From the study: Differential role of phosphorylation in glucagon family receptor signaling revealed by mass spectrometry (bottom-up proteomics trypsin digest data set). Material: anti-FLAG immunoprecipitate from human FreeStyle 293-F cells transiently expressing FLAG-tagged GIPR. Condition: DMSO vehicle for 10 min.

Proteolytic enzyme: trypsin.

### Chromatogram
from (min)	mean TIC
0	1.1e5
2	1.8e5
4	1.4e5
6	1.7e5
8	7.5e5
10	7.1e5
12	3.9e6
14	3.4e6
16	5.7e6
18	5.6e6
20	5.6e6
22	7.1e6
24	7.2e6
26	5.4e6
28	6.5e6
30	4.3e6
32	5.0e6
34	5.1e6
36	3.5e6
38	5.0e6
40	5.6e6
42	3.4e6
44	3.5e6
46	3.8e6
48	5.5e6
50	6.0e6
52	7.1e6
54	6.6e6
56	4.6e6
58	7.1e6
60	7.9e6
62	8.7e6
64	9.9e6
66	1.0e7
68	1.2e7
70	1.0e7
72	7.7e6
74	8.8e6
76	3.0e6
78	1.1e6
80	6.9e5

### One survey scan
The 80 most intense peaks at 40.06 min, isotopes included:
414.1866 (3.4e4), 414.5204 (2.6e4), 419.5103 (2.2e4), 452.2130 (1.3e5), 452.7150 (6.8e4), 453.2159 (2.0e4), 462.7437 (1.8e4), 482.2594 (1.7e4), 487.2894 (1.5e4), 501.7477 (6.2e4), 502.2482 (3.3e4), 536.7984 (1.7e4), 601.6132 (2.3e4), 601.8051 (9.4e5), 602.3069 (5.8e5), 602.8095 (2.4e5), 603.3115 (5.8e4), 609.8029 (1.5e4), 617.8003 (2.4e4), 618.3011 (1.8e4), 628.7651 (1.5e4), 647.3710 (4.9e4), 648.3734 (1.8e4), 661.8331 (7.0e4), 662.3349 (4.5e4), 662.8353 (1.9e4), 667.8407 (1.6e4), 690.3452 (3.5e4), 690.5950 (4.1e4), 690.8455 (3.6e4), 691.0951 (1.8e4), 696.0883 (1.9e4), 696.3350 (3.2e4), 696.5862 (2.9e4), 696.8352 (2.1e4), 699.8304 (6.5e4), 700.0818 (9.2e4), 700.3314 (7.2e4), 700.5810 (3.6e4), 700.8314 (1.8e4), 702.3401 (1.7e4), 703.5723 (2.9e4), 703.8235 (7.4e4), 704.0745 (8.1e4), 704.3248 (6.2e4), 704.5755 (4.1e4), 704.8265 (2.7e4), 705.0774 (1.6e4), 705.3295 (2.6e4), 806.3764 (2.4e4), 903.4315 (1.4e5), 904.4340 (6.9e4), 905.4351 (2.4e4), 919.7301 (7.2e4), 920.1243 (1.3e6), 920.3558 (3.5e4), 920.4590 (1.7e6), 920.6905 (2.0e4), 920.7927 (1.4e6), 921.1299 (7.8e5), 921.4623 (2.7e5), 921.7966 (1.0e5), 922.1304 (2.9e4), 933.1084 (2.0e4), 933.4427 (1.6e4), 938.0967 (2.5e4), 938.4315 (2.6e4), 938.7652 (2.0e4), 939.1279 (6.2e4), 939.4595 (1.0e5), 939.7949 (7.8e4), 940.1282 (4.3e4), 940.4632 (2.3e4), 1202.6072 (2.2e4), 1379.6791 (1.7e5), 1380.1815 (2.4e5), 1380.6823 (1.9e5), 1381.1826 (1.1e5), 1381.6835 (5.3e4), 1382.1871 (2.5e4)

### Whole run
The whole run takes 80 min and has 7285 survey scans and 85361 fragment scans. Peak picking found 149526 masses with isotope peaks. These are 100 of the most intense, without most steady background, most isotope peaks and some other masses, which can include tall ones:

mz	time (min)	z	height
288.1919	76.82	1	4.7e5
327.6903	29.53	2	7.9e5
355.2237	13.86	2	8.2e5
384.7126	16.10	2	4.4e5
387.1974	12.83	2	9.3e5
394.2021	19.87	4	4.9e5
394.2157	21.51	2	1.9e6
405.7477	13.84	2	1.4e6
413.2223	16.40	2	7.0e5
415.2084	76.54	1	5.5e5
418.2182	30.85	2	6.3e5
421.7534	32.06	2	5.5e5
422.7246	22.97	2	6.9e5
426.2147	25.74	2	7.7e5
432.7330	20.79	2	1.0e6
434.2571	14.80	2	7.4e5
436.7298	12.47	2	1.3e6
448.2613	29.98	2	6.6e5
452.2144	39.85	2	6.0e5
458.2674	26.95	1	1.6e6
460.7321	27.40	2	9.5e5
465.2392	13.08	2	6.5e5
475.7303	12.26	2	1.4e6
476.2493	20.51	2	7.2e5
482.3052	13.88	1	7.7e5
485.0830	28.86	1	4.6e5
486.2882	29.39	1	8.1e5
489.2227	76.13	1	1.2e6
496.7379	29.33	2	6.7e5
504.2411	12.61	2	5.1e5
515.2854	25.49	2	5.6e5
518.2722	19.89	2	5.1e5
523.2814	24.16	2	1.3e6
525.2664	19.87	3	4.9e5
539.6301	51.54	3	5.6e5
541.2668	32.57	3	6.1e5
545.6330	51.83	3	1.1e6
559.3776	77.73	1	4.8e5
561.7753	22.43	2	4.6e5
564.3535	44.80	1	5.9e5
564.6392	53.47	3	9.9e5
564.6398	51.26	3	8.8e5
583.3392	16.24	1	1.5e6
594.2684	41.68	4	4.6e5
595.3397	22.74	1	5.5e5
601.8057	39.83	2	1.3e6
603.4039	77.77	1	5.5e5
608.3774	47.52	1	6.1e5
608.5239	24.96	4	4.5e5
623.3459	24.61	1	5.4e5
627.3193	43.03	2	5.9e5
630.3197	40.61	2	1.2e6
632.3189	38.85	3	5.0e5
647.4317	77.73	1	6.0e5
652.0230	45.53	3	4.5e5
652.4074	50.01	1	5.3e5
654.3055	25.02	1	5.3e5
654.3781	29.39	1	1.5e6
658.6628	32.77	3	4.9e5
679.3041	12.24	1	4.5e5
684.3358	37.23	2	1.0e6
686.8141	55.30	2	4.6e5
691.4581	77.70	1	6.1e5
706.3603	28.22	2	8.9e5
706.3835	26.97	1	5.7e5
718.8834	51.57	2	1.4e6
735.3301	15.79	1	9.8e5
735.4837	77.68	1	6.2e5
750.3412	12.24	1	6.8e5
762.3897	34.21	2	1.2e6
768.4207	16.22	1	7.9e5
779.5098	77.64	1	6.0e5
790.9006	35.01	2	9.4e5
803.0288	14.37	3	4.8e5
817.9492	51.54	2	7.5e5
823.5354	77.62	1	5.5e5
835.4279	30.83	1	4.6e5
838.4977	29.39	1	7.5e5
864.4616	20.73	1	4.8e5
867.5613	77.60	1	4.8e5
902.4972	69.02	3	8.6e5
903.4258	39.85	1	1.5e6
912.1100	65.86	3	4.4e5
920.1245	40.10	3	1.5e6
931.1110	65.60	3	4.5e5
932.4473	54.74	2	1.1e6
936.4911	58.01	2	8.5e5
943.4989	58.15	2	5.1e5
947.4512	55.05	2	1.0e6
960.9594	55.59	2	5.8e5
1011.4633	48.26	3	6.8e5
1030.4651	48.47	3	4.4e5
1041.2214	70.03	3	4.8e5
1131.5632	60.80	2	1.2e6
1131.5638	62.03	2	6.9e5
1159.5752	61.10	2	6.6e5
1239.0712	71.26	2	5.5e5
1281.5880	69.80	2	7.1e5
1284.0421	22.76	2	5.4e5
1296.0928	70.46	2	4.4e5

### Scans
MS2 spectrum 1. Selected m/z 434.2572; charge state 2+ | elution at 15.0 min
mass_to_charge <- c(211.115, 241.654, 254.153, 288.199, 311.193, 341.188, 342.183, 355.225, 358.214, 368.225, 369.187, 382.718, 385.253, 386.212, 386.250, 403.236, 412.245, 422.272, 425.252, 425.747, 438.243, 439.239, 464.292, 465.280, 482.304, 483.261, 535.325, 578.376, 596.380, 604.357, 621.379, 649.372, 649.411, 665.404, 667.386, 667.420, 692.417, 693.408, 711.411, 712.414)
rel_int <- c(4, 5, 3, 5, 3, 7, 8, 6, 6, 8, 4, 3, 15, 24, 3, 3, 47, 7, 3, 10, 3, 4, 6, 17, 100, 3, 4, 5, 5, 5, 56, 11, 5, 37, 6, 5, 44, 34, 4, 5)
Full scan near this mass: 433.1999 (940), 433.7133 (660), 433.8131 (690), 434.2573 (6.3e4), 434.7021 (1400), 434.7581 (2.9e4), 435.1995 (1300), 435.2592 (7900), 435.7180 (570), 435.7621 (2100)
Peak assignments:
y2: 288.199
y3: 385.253
y4: 482.304
y4++: 241.654
y6++: 355.225
b3: 386.212
b4: 483.261
b6: 693.408
y3-NH3: 368.225
y4-H2O: 464.292
y4-NH3: 465.280
y5-NH3: 621.379
y5-NH3++: 311.193
y6-NH3: 692.417
b3-NH3: 369.187
a3: 358.214
a6: 665.404
parent-H2O++: 425.252
parent-NH3++: 425.747
Proposed peptide: (cam)-TARPPLR
Conf.: probable

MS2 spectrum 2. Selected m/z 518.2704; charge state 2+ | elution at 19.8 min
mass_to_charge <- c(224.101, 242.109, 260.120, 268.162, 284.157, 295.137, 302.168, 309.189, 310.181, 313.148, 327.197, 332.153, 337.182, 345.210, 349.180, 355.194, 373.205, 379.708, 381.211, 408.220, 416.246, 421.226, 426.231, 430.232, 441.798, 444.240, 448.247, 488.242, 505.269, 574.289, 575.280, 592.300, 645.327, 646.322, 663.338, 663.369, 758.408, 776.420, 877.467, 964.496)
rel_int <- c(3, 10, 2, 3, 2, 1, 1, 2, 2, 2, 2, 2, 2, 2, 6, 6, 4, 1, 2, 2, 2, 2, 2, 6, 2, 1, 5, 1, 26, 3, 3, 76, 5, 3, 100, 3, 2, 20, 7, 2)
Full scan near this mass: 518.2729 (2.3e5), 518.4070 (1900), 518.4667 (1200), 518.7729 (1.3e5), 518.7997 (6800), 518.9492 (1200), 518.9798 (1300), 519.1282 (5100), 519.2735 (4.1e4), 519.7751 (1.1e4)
Peak assignments:
y3: 349.180
y4: 448.247
y5: 505.269
y6: 592.300
y7: 663.338
y8: 776.420
y9: 877.467
y10: 964.496
b3: 260.120
b4: 373.205
b5: 444.240
y3-NH3: 332.153
y5-NH3: 488.242
y6-H2O: 574.289
y7-H2O: 645.327
y8-H2O: 758.408
y8-H2O++: 379.708
y9-H2O++: 430.232
b3-H2O: 242.109
b4-H2O: 355.194
b5-H2O: 426.231
a4: 345.210
a5: 416.246
int. STL-H2O: 284.157
int. STL: 302.168
Proposed peptide: ASTLASGVSSR
Conf.: confident

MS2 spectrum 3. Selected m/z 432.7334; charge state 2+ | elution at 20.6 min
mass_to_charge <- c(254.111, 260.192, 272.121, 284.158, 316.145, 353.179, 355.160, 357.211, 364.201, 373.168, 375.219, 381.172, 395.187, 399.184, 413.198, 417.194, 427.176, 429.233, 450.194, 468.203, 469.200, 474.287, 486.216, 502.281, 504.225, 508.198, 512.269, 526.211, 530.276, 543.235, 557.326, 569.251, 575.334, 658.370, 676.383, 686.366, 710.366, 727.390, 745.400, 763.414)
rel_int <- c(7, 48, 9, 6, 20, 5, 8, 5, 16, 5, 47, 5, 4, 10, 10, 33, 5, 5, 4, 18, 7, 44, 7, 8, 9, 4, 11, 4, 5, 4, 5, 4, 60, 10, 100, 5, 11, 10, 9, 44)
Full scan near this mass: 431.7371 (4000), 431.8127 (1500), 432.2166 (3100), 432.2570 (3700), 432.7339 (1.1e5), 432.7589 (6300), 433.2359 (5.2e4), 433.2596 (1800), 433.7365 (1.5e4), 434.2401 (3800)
Peak assignments:
y2: 260.192
y3: 375.219
y4: 474.287
y5: 575.334
y6: 676.383
y7: 763.414
y3-H2O: 357.211
y5-H2O: 557.326
y6-H2O: 658.370
y7-H2O: 745.400
b3-H2O: 272.121
b4-H2O: 373.168
int. TVD: 316.145
int. TTVD: 417.194
int. TVDL: 429.233
Proposed peptide: TSTTVDLK
Conf.: confident

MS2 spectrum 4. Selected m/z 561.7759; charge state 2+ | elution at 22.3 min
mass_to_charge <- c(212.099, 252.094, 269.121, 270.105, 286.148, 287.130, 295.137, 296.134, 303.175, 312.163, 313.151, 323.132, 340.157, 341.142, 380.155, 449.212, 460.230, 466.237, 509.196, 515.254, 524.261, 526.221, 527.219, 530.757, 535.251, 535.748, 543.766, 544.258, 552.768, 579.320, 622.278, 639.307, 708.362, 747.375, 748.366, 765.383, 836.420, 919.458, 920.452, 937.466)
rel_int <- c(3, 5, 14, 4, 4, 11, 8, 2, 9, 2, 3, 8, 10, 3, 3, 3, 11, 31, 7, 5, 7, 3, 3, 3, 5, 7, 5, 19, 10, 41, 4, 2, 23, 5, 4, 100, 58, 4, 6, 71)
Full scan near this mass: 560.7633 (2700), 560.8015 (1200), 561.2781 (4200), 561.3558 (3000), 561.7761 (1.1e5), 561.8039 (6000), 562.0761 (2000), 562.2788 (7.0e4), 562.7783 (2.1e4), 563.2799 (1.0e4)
Peak assignments:
y2: 303.175
y3: 466.237
y4: 579.320
y5: 708.362
y6: 765.383
y7: 836.420
y8: 937.466
b3: 287.130
y2-NH3: 286.148
y3-NH3: 449.212
y6-H2O: 747.375
y8-H2O: 919.458
y8-H2O++: 460.230
y9-H2O++: 524.261
b3-H2O: 269.121
b3-NH3: 270.105
b4-H2O: 340.157
b4-NH3: 341.142
b6-H2O: 526.221
b7-H2O: 639.307
parent-H2O++: 552.768
Proposed peptide: GQTAGELYQR
Conf.: confident

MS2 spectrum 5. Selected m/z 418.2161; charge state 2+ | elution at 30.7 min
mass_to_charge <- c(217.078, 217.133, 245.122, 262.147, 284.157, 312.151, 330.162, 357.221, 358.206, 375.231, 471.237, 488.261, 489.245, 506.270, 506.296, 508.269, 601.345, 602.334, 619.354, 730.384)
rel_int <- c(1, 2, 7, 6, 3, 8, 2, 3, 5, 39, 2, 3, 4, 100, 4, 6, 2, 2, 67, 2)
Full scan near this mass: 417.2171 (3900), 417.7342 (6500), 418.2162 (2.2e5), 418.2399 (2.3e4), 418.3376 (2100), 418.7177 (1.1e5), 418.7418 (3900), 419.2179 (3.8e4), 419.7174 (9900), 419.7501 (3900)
Peak assignments:
y2: 262.147
y3: 375.231
y4: 506.270
y5: 619.354
b2: 217.078
b3: 330.162
y2-NH3: 245.122
y3-H2O: 357.221
y3-NH3: 358.206
y4-H2O: 488.261
y4-NH3: 489.245
y5-H2O: 601.345
b3-H2O: 312.151
Proposed peptide: DTLMISR
Conf.: confident

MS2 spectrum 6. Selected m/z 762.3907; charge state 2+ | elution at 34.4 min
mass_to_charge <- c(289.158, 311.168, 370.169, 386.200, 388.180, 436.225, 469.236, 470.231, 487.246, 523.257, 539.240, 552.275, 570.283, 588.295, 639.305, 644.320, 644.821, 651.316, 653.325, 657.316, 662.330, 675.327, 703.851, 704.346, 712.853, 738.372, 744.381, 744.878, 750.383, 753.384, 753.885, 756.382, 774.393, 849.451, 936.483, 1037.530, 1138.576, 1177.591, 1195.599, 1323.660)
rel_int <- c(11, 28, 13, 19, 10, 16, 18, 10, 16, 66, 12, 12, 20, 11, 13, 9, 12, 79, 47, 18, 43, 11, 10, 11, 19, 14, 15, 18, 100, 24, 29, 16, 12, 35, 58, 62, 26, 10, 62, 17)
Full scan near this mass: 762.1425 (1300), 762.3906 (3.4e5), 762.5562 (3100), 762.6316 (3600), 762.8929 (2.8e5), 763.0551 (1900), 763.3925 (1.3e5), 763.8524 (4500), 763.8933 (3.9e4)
Peak assignments:
y2: 289.158
y3: 436.225
y4: 523.257
y5: 651.316
y6: 750.383
y7: 849.451
y8: 936.483
y9: 1037.530
y10: 1138.576
y11: 1195.599
y12: 1323.660
y12++: 662.330
y13++: 712.853
b4: 386.200
b5: 487.246
b6: 588.295
b7: 675.327
b8: 774.393
y11-H2O: 1177.591
y12-H2O++: 653.325
y13-H2O++: 703.851
y13-NH3++: 704.346
b3-H2O: 311.168
b5-H2O: 469.236
b6-H2O: 570.283
b7-H2O: 657.316
b8-H2O: 756.382
parent-H2O++: 753.384
int. TQGT: 388.180
parent-H2O++ iso1: 753.885
Proposed peptide: VTQGTTSVVQSFNR
Conf.: confident

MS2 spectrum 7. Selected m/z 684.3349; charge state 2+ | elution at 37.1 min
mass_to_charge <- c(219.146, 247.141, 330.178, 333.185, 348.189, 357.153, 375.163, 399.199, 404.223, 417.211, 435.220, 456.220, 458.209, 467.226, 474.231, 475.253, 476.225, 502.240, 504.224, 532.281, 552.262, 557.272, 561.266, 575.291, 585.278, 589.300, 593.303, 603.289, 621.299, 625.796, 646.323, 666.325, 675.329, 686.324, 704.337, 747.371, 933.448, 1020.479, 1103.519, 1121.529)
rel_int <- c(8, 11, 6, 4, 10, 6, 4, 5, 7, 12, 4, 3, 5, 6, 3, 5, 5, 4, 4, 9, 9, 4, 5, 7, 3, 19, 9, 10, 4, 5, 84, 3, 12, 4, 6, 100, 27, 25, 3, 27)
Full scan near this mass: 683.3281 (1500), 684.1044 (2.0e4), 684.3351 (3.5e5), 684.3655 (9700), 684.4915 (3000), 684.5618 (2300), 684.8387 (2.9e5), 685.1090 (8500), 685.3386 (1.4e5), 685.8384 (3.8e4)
Peak assignments:
y3: 333.185
y4: 404.223
y5: 475.253
y6: 532.281
y7: 589.300
y8: 646.323
y9: 747.371
y10: 933.448
y10++: 467.226
y11: 1020.479
y12: 1121.529
y12++: 561.266
b2: 247.141
b3: 348.189
b4: 435.220
b5: 621.299
y12-H2O: 1103.519
y12-H2O++: 552.262
y13-H2O++: 625.796
b3-H2O: 330.178
b4-H2O: 417.211
b5-H2O: 603.289
b6-H2O: 704.337
a2: 219.146
a5: 593.303
parent-H2O++: 675.329
int. TSW-H2O: 357.153
int. TSW: 375.163
Proposed peptide: VFTSWTGGGAAASR
Conf.: confident

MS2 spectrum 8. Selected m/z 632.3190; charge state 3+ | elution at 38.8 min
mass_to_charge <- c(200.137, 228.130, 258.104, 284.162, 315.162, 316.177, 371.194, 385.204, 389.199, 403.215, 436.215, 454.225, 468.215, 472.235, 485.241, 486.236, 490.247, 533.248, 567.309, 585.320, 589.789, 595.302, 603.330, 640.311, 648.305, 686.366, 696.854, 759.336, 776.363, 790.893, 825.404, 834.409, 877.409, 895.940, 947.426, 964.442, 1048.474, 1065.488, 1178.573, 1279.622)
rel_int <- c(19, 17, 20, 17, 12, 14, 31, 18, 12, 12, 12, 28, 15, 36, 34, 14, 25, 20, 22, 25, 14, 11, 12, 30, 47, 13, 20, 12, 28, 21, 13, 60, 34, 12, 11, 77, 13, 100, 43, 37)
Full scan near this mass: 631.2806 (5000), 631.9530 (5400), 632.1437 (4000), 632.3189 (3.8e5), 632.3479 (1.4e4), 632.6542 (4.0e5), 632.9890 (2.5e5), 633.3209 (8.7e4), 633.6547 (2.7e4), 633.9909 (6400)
Peak assignments:
y4: 485.241
y5: 648.305
y6: 776.363
y7: 877.409
y8: 964.442
y9: 1065.488
y9++: 533.248
y10: 1178.573
y10++: 589.789
y11: 1279.622
y11++: 640.311
y12++: 696.854
y14++: 790.893
y15++: 834.409
b2: 228.130
b3: 315.162
y4-NH3: 468.215
y6-NH3: 759.336
y15-H2O++: 825.404
a2: 200.137
int. LSST: 389.199
int. STLT: 403.215
Proposed peptide: NLSSTLTLTSTQYNSHK
Conf.: confident

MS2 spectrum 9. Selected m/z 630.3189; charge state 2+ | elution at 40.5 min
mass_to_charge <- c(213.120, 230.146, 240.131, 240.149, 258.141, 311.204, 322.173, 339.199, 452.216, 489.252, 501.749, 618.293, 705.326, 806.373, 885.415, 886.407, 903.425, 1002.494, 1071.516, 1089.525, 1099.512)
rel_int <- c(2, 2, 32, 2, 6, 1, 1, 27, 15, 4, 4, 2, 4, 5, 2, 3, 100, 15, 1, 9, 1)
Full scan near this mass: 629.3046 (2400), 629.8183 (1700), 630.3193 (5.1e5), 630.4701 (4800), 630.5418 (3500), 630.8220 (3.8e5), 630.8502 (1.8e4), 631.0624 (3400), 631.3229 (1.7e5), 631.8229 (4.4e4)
Peak assignments:
y3: 489.252
y4: 618.293
y5: 705.326
y6: 806.373
y7: 903.425
y7++: 452.216
y8: 1002.494
y8++: 501.749
y9: 1089.525
b2: 258.141
y7-H2O: 885.415
y9-H2O: 1071.516
b2-H2O: 240.131
b3-H2O: 339.199
a2: 230.146
Proposed peptide: (cam)-LSVPTSEWQR
Conf.: probable

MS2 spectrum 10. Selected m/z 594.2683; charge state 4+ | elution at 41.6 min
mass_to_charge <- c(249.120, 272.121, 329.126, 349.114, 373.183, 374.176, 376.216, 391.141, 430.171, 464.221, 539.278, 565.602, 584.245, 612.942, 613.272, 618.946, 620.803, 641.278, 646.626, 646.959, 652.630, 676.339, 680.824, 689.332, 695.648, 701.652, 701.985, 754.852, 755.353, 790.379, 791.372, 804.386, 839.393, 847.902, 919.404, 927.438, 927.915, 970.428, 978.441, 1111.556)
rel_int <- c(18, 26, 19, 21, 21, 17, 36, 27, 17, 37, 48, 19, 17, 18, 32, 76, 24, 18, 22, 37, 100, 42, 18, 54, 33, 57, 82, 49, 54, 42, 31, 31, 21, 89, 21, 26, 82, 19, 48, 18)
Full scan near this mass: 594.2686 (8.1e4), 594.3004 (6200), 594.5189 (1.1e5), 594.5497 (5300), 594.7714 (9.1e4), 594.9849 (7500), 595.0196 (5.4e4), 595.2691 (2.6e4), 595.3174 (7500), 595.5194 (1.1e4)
Peak assignments:
y3: 376.216
y4: 539.278
y5: 676.339
y6: 790.379
y7: 927.438
y7++: 464.221
y9: 1111.556
y10++: 620.803
y11++: 689.332
y12++: 754.852
y13++: 804.386
y14++: 847.902
y14+++: 565.602
y15++: 927.915
y15+++: 618.946
y16++: 978.441
y16+++: 652.630
y17+++: 701.652
b3: 272.121
y11-NH3++: 680.824
y14-NH3++: 839.393
y15-NH3++: 919.404
int. FT: 249.120
int. TC(cam)S: 349.114
y17+++ iso1: 701.985
y12++ iso1: 755.353
Proposed peptide: GDVFTC(cam)SVMHEALHNHYTQK
Conf.: confident

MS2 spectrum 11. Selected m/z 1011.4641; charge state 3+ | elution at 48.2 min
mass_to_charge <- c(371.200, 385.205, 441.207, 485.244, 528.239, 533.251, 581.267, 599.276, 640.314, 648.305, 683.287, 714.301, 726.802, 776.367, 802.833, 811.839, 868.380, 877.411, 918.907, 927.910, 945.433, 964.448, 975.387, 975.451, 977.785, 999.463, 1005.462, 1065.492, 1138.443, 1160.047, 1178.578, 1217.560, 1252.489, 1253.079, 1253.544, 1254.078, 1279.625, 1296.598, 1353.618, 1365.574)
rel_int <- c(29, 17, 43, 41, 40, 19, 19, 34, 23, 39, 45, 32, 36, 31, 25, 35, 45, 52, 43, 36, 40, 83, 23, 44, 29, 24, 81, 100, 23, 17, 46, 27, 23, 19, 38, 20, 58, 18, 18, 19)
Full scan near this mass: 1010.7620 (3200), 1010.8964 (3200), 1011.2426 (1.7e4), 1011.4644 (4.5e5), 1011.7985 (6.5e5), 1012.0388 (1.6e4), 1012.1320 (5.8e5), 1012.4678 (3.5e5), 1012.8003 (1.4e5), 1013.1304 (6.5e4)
Compared with scan 8, this peptide measures about 1137.44 Da heavier. Recurring here: that scan's y6, y7, y8, y9, y9++, y10, y11 and y11++. Moved by the same mass: that scan's b2 to 1365.574 (b12 here).
Peak assignments:
y3: 371.200
y4: 485.244
y5: 648.305
y6: 776.367
y7: 877.411
y8: 964.448
y9: 1065.492
y9++: 533.251
y10: 1178.578
y11: 1279.625
y11++: 640.314
y20++: 1160.047
y21++: 1217.560
y22++: 1253.079
y23++: 1296.598
y24++: 1353.618
y25+++: 945.433
y26+++: 977.785
b4: 441.207
b5: 528.239
b6: 599.276
b7: 714.301
b9: 975.387
b10: 1138.443
b11: 1252.489
b12: 1365.574
b6-H2O: 581.267
parent-H2O+++: 1005.462
Proposed peptide: TPQNSADC(cam)TYNLSSTLTLTSTQYNSHK
Conf.: probable
Lower-ranked matches: PTQNSADC(cam)TYNLSSTLTLTSTQYNSHK - unlikely
Two adjacent residues could be the other way round.

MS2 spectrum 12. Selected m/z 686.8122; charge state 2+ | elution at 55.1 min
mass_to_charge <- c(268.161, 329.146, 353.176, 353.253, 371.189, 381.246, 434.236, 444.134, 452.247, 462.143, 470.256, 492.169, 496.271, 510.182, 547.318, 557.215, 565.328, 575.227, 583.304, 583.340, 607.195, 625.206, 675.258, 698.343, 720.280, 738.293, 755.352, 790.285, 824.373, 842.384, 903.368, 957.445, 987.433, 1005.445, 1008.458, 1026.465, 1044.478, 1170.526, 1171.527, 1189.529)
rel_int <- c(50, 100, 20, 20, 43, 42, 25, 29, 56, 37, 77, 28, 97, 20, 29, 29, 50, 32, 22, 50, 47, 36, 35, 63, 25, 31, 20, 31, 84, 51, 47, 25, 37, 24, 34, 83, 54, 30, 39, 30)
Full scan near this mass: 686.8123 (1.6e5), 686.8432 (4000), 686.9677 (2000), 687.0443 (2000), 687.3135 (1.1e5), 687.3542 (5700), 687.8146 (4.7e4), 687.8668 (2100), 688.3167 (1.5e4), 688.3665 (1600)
Peak assignments:
y2: 329.146
y6: 675.258
y7: 790.285
y8: 903.368
y11: 1170.526
b4: 371.189
b5: 470.256
b6: 583.340
b10: 957.445
b11: 1044.478
b4-H2O: 353.176
b5-H2O: 452.247
b6-H2O: 565.328
b11-H2O: 1026.465
b12-H2O: 1189.529
int. PAV: 268.161
int. PAVL: 381.246
int. PAVLD: 496.271
int. PAVLDS: 583.304
y11 iso1: 1171.527
Proposed peptide: TTPAVLDSDGSYF
Conf.: confident

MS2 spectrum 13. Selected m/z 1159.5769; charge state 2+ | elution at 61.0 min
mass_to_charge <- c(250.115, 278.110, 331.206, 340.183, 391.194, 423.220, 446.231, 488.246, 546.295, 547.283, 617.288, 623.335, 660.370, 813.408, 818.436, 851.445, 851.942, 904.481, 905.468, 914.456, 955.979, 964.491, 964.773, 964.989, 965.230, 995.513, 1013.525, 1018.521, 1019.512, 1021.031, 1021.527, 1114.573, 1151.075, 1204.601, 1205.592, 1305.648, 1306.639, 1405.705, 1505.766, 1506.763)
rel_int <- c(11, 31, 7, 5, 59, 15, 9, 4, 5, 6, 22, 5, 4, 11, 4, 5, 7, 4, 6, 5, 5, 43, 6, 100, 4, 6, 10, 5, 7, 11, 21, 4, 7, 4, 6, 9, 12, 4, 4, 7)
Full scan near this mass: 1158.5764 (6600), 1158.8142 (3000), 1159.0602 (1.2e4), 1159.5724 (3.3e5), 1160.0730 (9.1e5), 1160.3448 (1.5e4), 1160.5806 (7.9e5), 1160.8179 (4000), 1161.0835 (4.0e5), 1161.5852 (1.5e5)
Peak assignments:
y3: 331.206
y5: 546.295
y9: 904.481
y10: 1018.521
y11: 1204.601
y12: 1305.648
y14: 1505.766
y16++: 851.445
y18++: 964.491
y19++: 1021.031
b2: 278.110
b3: 391.194
b4: 488.246
b5: 617.288
b7: 813.408
b8: 914.456
b9: 1013.525
b10: 1114.573
y18-NH3++: 955.979
b9-H2O: 995.513
a2: 250.115
parent-NH3++: 1151.075
int. LPE: 340.183
int. PEPV: 423.220
int. PEPVTV: 623.335
y16++ iso1: 851.942
y19++ iso1: 1021.527
y14 iso1: 1506.763
Proposed peptide: (cam)-GYLPEPVTVTWNSGTLTNGVR
Conf.: likely

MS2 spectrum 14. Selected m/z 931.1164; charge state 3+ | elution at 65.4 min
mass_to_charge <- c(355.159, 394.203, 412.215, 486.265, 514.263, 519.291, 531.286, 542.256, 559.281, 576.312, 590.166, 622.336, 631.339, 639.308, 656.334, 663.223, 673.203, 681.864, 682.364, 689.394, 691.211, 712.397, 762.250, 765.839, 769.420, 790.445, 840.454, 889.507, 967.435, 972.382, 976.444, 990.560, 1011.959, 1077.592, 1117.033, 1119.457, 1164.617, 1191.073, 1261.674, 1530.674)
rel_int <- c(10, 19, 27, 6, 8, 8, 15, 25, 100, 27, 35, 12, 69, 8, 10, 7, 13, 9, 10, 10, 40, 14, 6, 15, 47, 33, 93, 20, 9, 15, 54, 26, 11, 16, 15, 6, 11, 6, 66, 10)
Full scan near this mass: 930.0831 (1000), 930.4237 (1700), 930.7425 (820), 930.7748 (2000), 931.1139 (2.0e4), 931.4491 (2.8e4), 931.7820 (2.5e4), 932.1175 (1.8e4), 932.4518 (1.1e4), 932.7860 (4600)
Peak assignments:
y4: 519.291
y5: 576.312
y6: 689.394
y7: 790.445
y8: 889.507
y9: 990.560
y10: 1077.592
y11: 1164.617
y12: 1261.674
y12++: 631.339
y13++: 681.864
y18++: 976.444
y19++: 1011.959
y21++: 1117.033
b4: 412.215
b5: 559.281
b6: 656.334
b7: 769.420
b8: 840.454
b14: 1530.674
y12-H2O++: 622.336
y18-H2O++: 967.435
b4-H2O: 394.203
a5: 531.286
int. PC(cam)C(cam)GD: 590.166
int. PC(cam)C(cam)GDT: 691.211
y13++ iso1: 682.364
Proposed peptide: (cam)-APSVFPLAPC(cam)C(cam)GDTPSSTVTLGC(cam)LVK
Conf.: likely

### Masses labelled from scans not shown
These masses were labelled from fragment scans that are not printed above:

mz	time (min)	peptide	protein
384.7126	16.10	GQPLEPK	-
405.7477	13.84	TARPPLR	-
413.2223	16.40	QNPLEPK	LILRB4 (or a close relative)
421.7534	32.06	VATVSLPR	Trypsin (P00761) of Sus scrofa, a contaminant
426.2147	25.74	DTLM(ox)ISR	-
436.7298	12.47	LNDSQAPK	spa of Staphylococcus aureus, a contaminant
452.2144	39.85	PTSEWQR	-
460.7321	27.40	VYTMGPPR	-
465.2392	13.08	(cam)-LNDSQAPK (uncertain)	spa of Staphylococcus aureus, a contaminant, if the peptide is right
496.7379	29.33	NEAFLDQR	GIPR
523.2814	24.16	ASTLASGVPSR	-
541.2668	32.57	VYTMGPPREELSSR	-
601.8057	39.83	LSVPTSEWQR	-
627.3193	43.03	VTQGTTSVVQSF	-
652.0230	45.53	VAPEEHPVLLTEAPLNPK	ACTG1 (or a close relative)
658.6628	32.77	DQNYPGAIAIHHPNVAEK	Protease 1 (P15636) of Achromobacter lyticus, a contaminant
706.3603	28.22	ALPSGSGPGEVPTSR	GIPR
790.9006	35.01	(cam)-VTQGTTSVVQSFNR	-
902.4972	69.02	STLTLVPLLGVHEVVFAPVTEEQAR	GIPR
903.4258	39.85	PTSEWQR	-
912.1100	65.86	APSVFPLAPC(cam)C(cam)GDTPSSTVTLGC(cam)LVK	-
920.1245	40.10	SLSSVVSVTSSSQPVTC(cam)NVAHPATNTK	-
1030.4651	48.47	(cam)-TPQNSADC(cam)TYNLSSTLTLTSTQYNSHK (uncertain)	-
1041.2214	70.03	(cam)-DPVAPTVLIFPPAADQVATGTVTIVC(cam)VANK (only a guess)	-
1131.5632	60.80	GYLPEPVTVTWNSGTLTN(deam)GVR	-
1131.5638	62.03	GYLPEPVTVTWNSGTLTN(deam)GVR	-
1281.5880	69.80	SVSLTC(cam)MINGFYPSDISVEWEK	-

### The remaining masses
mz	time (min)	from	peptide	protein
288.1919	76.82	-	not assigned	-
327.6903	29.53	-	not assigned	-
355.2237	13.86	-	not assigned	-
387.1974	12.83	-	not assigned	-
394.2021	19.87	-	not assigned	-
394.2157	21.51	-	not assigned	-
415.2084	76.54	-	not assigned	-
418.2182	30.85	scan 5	DTLMISR	-
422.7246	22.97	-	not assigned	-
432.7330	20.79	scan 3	TSTTVDLK	-
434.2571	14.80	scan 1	(cam)-TARPPLR	-
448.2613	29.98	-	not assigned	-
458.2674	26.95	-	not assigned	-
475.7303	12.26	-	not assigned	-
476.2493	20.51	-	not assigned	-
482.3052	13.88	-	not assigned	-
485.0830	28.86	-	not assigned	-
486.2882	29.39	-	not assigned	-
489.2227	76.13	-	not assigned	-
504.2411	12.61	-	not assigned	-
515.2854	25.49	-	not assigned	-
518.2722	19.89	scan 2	ASTLASGVSSR	-
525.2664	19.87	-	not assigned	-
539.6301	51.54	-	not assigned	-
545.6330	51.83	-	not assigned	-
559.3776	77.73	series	probably an ethoxylated polymer, in a series 44.026 Da apart in neutral mass	-
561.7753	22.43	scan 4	GQTAGELYQR	GIPR
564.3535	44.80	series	probably an ethoxylated polymer, in a series 44.026 Da apart in neutral mass	-
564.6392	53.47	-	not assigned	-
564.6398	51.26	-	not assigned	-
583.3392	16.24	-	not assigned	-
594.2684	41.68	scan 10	GDVFTC(cam)SVMHEALHNHYTQK	-
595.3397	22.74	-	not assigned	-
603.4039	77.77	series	probably an ethoxylated polymer, in a series 44.026 Da apart in neutral mass	-
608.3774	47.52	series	probably an ethoxylated polymer, in a series 44.026 Da apart in neutral mass	-
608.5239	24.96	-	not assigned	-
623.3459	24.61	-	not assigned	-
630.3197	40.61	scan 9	(cam)-LSVPTSEWQR	-
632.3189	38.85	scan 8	NLSSTLTLTSTQYNSHK	-
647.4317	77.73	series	probably an ethoxylated polymer, in a series 44.026 Da apart in neutral mass	-
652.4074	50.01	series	probably an ethoxylated polymer, in a series 44.026 Da apart in neutral mass	-
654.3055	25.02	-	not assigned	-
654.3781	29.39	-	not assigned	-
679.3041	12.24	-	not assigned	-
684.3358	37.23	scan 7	VFTSWTGGGAAASR	Protease 1 (P15636) of Achromobacter lyticus, a contaminant
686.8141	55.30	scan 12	TTPAVLDSDGSYF	-
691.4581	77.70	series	probably an ethoxylated polymer, in a series 44.026 Da apart in neutral mass	-
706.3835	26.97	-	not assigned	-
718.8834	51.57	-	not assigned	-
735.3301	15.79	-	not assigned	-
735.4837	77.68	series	probably an ethoxylated polymer, in a series 44.026 Da apart in neutral mass	-
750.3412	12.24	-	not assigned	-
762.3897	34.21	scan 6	VTQGTTSVVQSFNR	-
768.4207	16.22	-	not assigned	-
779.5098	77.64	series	probably an ethoxylated polymer, in a series 44.026 Da apart in neutral mass	-
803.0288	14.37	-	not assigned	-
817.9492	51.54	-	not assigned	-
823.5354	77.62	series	probably an ethoxylated polymer, in a series 44.026 Da apart in neutral mass	-
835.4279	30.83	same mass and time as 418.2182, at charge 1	DTLMISR	-
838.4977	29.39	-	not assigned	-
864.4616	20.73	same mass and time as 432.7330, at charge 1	TSTTVDLK	-
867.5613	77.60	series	probably an ethoxylated polymer, in a series 44.026 Da apart in neutral mass	-
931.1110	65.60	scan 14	(cam)-APSVFPLAPC(cam)C(cam)GDTPSSTVTLGC(cam)LVK (uncertain)	-
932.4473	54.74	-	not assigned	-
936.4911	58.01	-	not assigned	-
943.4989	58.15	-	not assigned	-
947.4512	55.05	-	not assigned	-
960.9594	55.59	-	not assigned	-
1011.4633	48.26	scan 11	TPQNSADC(cam)TYNLSSTLTLTSTQYNSHK	-
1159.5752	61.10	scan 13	(cam)-GYLPEPVTVTWNSGTLTNGVR (uncertain)	-
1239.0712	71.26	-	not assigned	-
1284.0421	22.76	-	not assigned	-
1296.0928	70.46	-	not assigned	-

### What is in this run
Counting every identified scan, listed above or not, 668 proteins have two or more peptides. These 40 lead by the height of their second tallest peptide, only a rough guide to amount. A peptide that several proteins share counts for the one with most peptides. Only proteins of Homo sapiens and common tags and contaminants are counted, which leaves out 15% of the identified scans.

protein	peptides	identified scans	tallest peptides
Gastric inhibitory polypeptide receptor (GIPR, P48546)	64	298	8.9e5 8.6e5 6.7e5
Protease 1 (P15636, Achromobacter lyticus), a common contaminant	38	284	1.0e6 4.9e5 4.8e5
Heat shock 70 kDa protein 1A (HSPA1A, P0DMV8)	64	414	3.3e5 2.9e5 2.9e5
Actin, cytoplasmic 2 (ACTG1, P63261)	39	231	4.5e5 2.9e5 2.7e5
Elongation factor 1-alpha 1 (EEF1A1, P68104) (or a close relative)	28	171	2.5e5 2.4e5 2.2e5
Immunoglobulin G-binding protein A (spa, P38507, Staphylococcus aureus), a common contaminant	32	168	1.3e6 2.2e5 2.1e5
Tubulin alpha-1B chain (TUBA1B, P68363) (or a close relative)	38	198	3.0e5 2.1e5 2.1e5
Ubiquitin-ribosomal protein eS31 fusion protein (RPS27A, P62979)	11	41	2.8e5 1.9e5 1.7e5
Sarcoplasmic/endoplasmic reticulum calcium ATPase 2 (ATP2A2, P16615)	53	224	1.7e5 1.7e5 7.4e4
Myosin light polypeptide 6 (MYL6, P60660)	12	66	2.4e5 1.7e5 1.7e5
Elongation factor 1-gamma (EEF1G, P26641)	50	214	2.1e5 1.6e5 1.5e5
Myosin-9 (MYH9, P35579)	136	680	1.4e5 1.4e5 1.4e5
Tubulin beta chain (TUBB, P07437)	45	259	1.7e5 1.4e5 1.4e5
Myosin regulatory light chain 12A (MYL12A, P19105) (or a close relative)	15	113	1.5e5 1.4e5 9.5e4
Elongation factor 1-delta (EEF1D, P29692)	24	99	1.6e5 1.2e5 1.2e5
Elongation factor 1-beta (EEF1B2, P24534)	12	52	1.4e5 1.1e5 9.1e4
Small ribosomal subunit protein uS13 (RPS18, P62269)	11	39	1.4e5 7.8e4 6.7e4
Albumin (ALB, P02768)	4	16	7.3e4 6.9e4 8200
Albumin (ALB, P02769, Bos taurus), a common contaminant	49	180	1.0e5 6.8e4 6.0e4
Calmodulin-1 (CALM1, P0DP23)	8	27	8.3e4 6.8e4 6.8e4
ADP/ATP translocase 2 (SLC25A5, P05141)	16	32	1.3e5 6.7e4 3.2e4
Tropomyosin alpha-4 chain (TPM4, P67936)	15	50	7.3e4 6.3e4 4.7e4
Small ribosomal subunit protein eS25 (RPS25, P62851)	4	18	5.9e4 5.8e4 5.0e4
Small ribosomal subunit protein eS19 (RPS19, P39019)	10	29	5.2e4 5.1e4 4.6e4
Isoform 2 of Tropomyosin alpha-3 chain (TPM3, P06753-2)	9	29	5.1e4 4.9e4 3.2e4
Stalled ribosome sensor GCN1 (GCN1, Q92616)	92	167	3.9e5 4.7e4 3.3e4
Prohibitin-2 (PHB2, Q99623)	20	68	5.8e4 4.5e4 4.3e4
Small ribosomal subunit protein eS7 (RPS7, P62081)	8	23	4.5e4 4.4e4 2.9e4
Isoform 3 of Tropomyosin alpha-1 chain (TPM1, P09493-3) (or a close relative)	8	17	8.3e4 4.2e4 3.3e4
BAG family molecular chaperone regulator 2 (BAG2, O95816)	14	44	4.2e4 4.1e4 3.0e4
DNA-dependent protein kinase catalytic subunit (PRKDC, P78527)	191	416	4.8e4 4.0e4 3.0e4
Small ribosomal subunit protein uS7 (RPS5, P46782)	11	31	6.6e4 4.0e4 2.5e4
Heterogeneous nuclear ribonucleoproteins C1/C2 (HNRNPC, P07910)	12	25	4.4e4 4.0e4 2.7e4
Myosin-10 (MYH10, P35580)	87	234	4.5e4 3.6e4 3.5e4
Importin subunit beta-1 (KPNB1, Q14974)	35	84	3.7e4 3.6e4 2.9e4
Protein transport protein Sec61 subunit alpha isoform 1 (SEC61A1, P61619)	12	30	4.1e4 3.6e4 2.5e4
Large ribosomal subunit protein P2 (RPLP2, P05387)	8	27	3.7e4 3.6e4 2.3e4
Importin-9 (IPO9, Q96P70)	37	91	3.6e4 3.5e4 3.0e4
Large ribosomal subunit protein eL22 (RPL22, P35268)	3	11	3.8e4 3.5e4 1.7e4
Calnexin (CANX, P27824)	26	75	3.8e4 3.4e4 3.3e4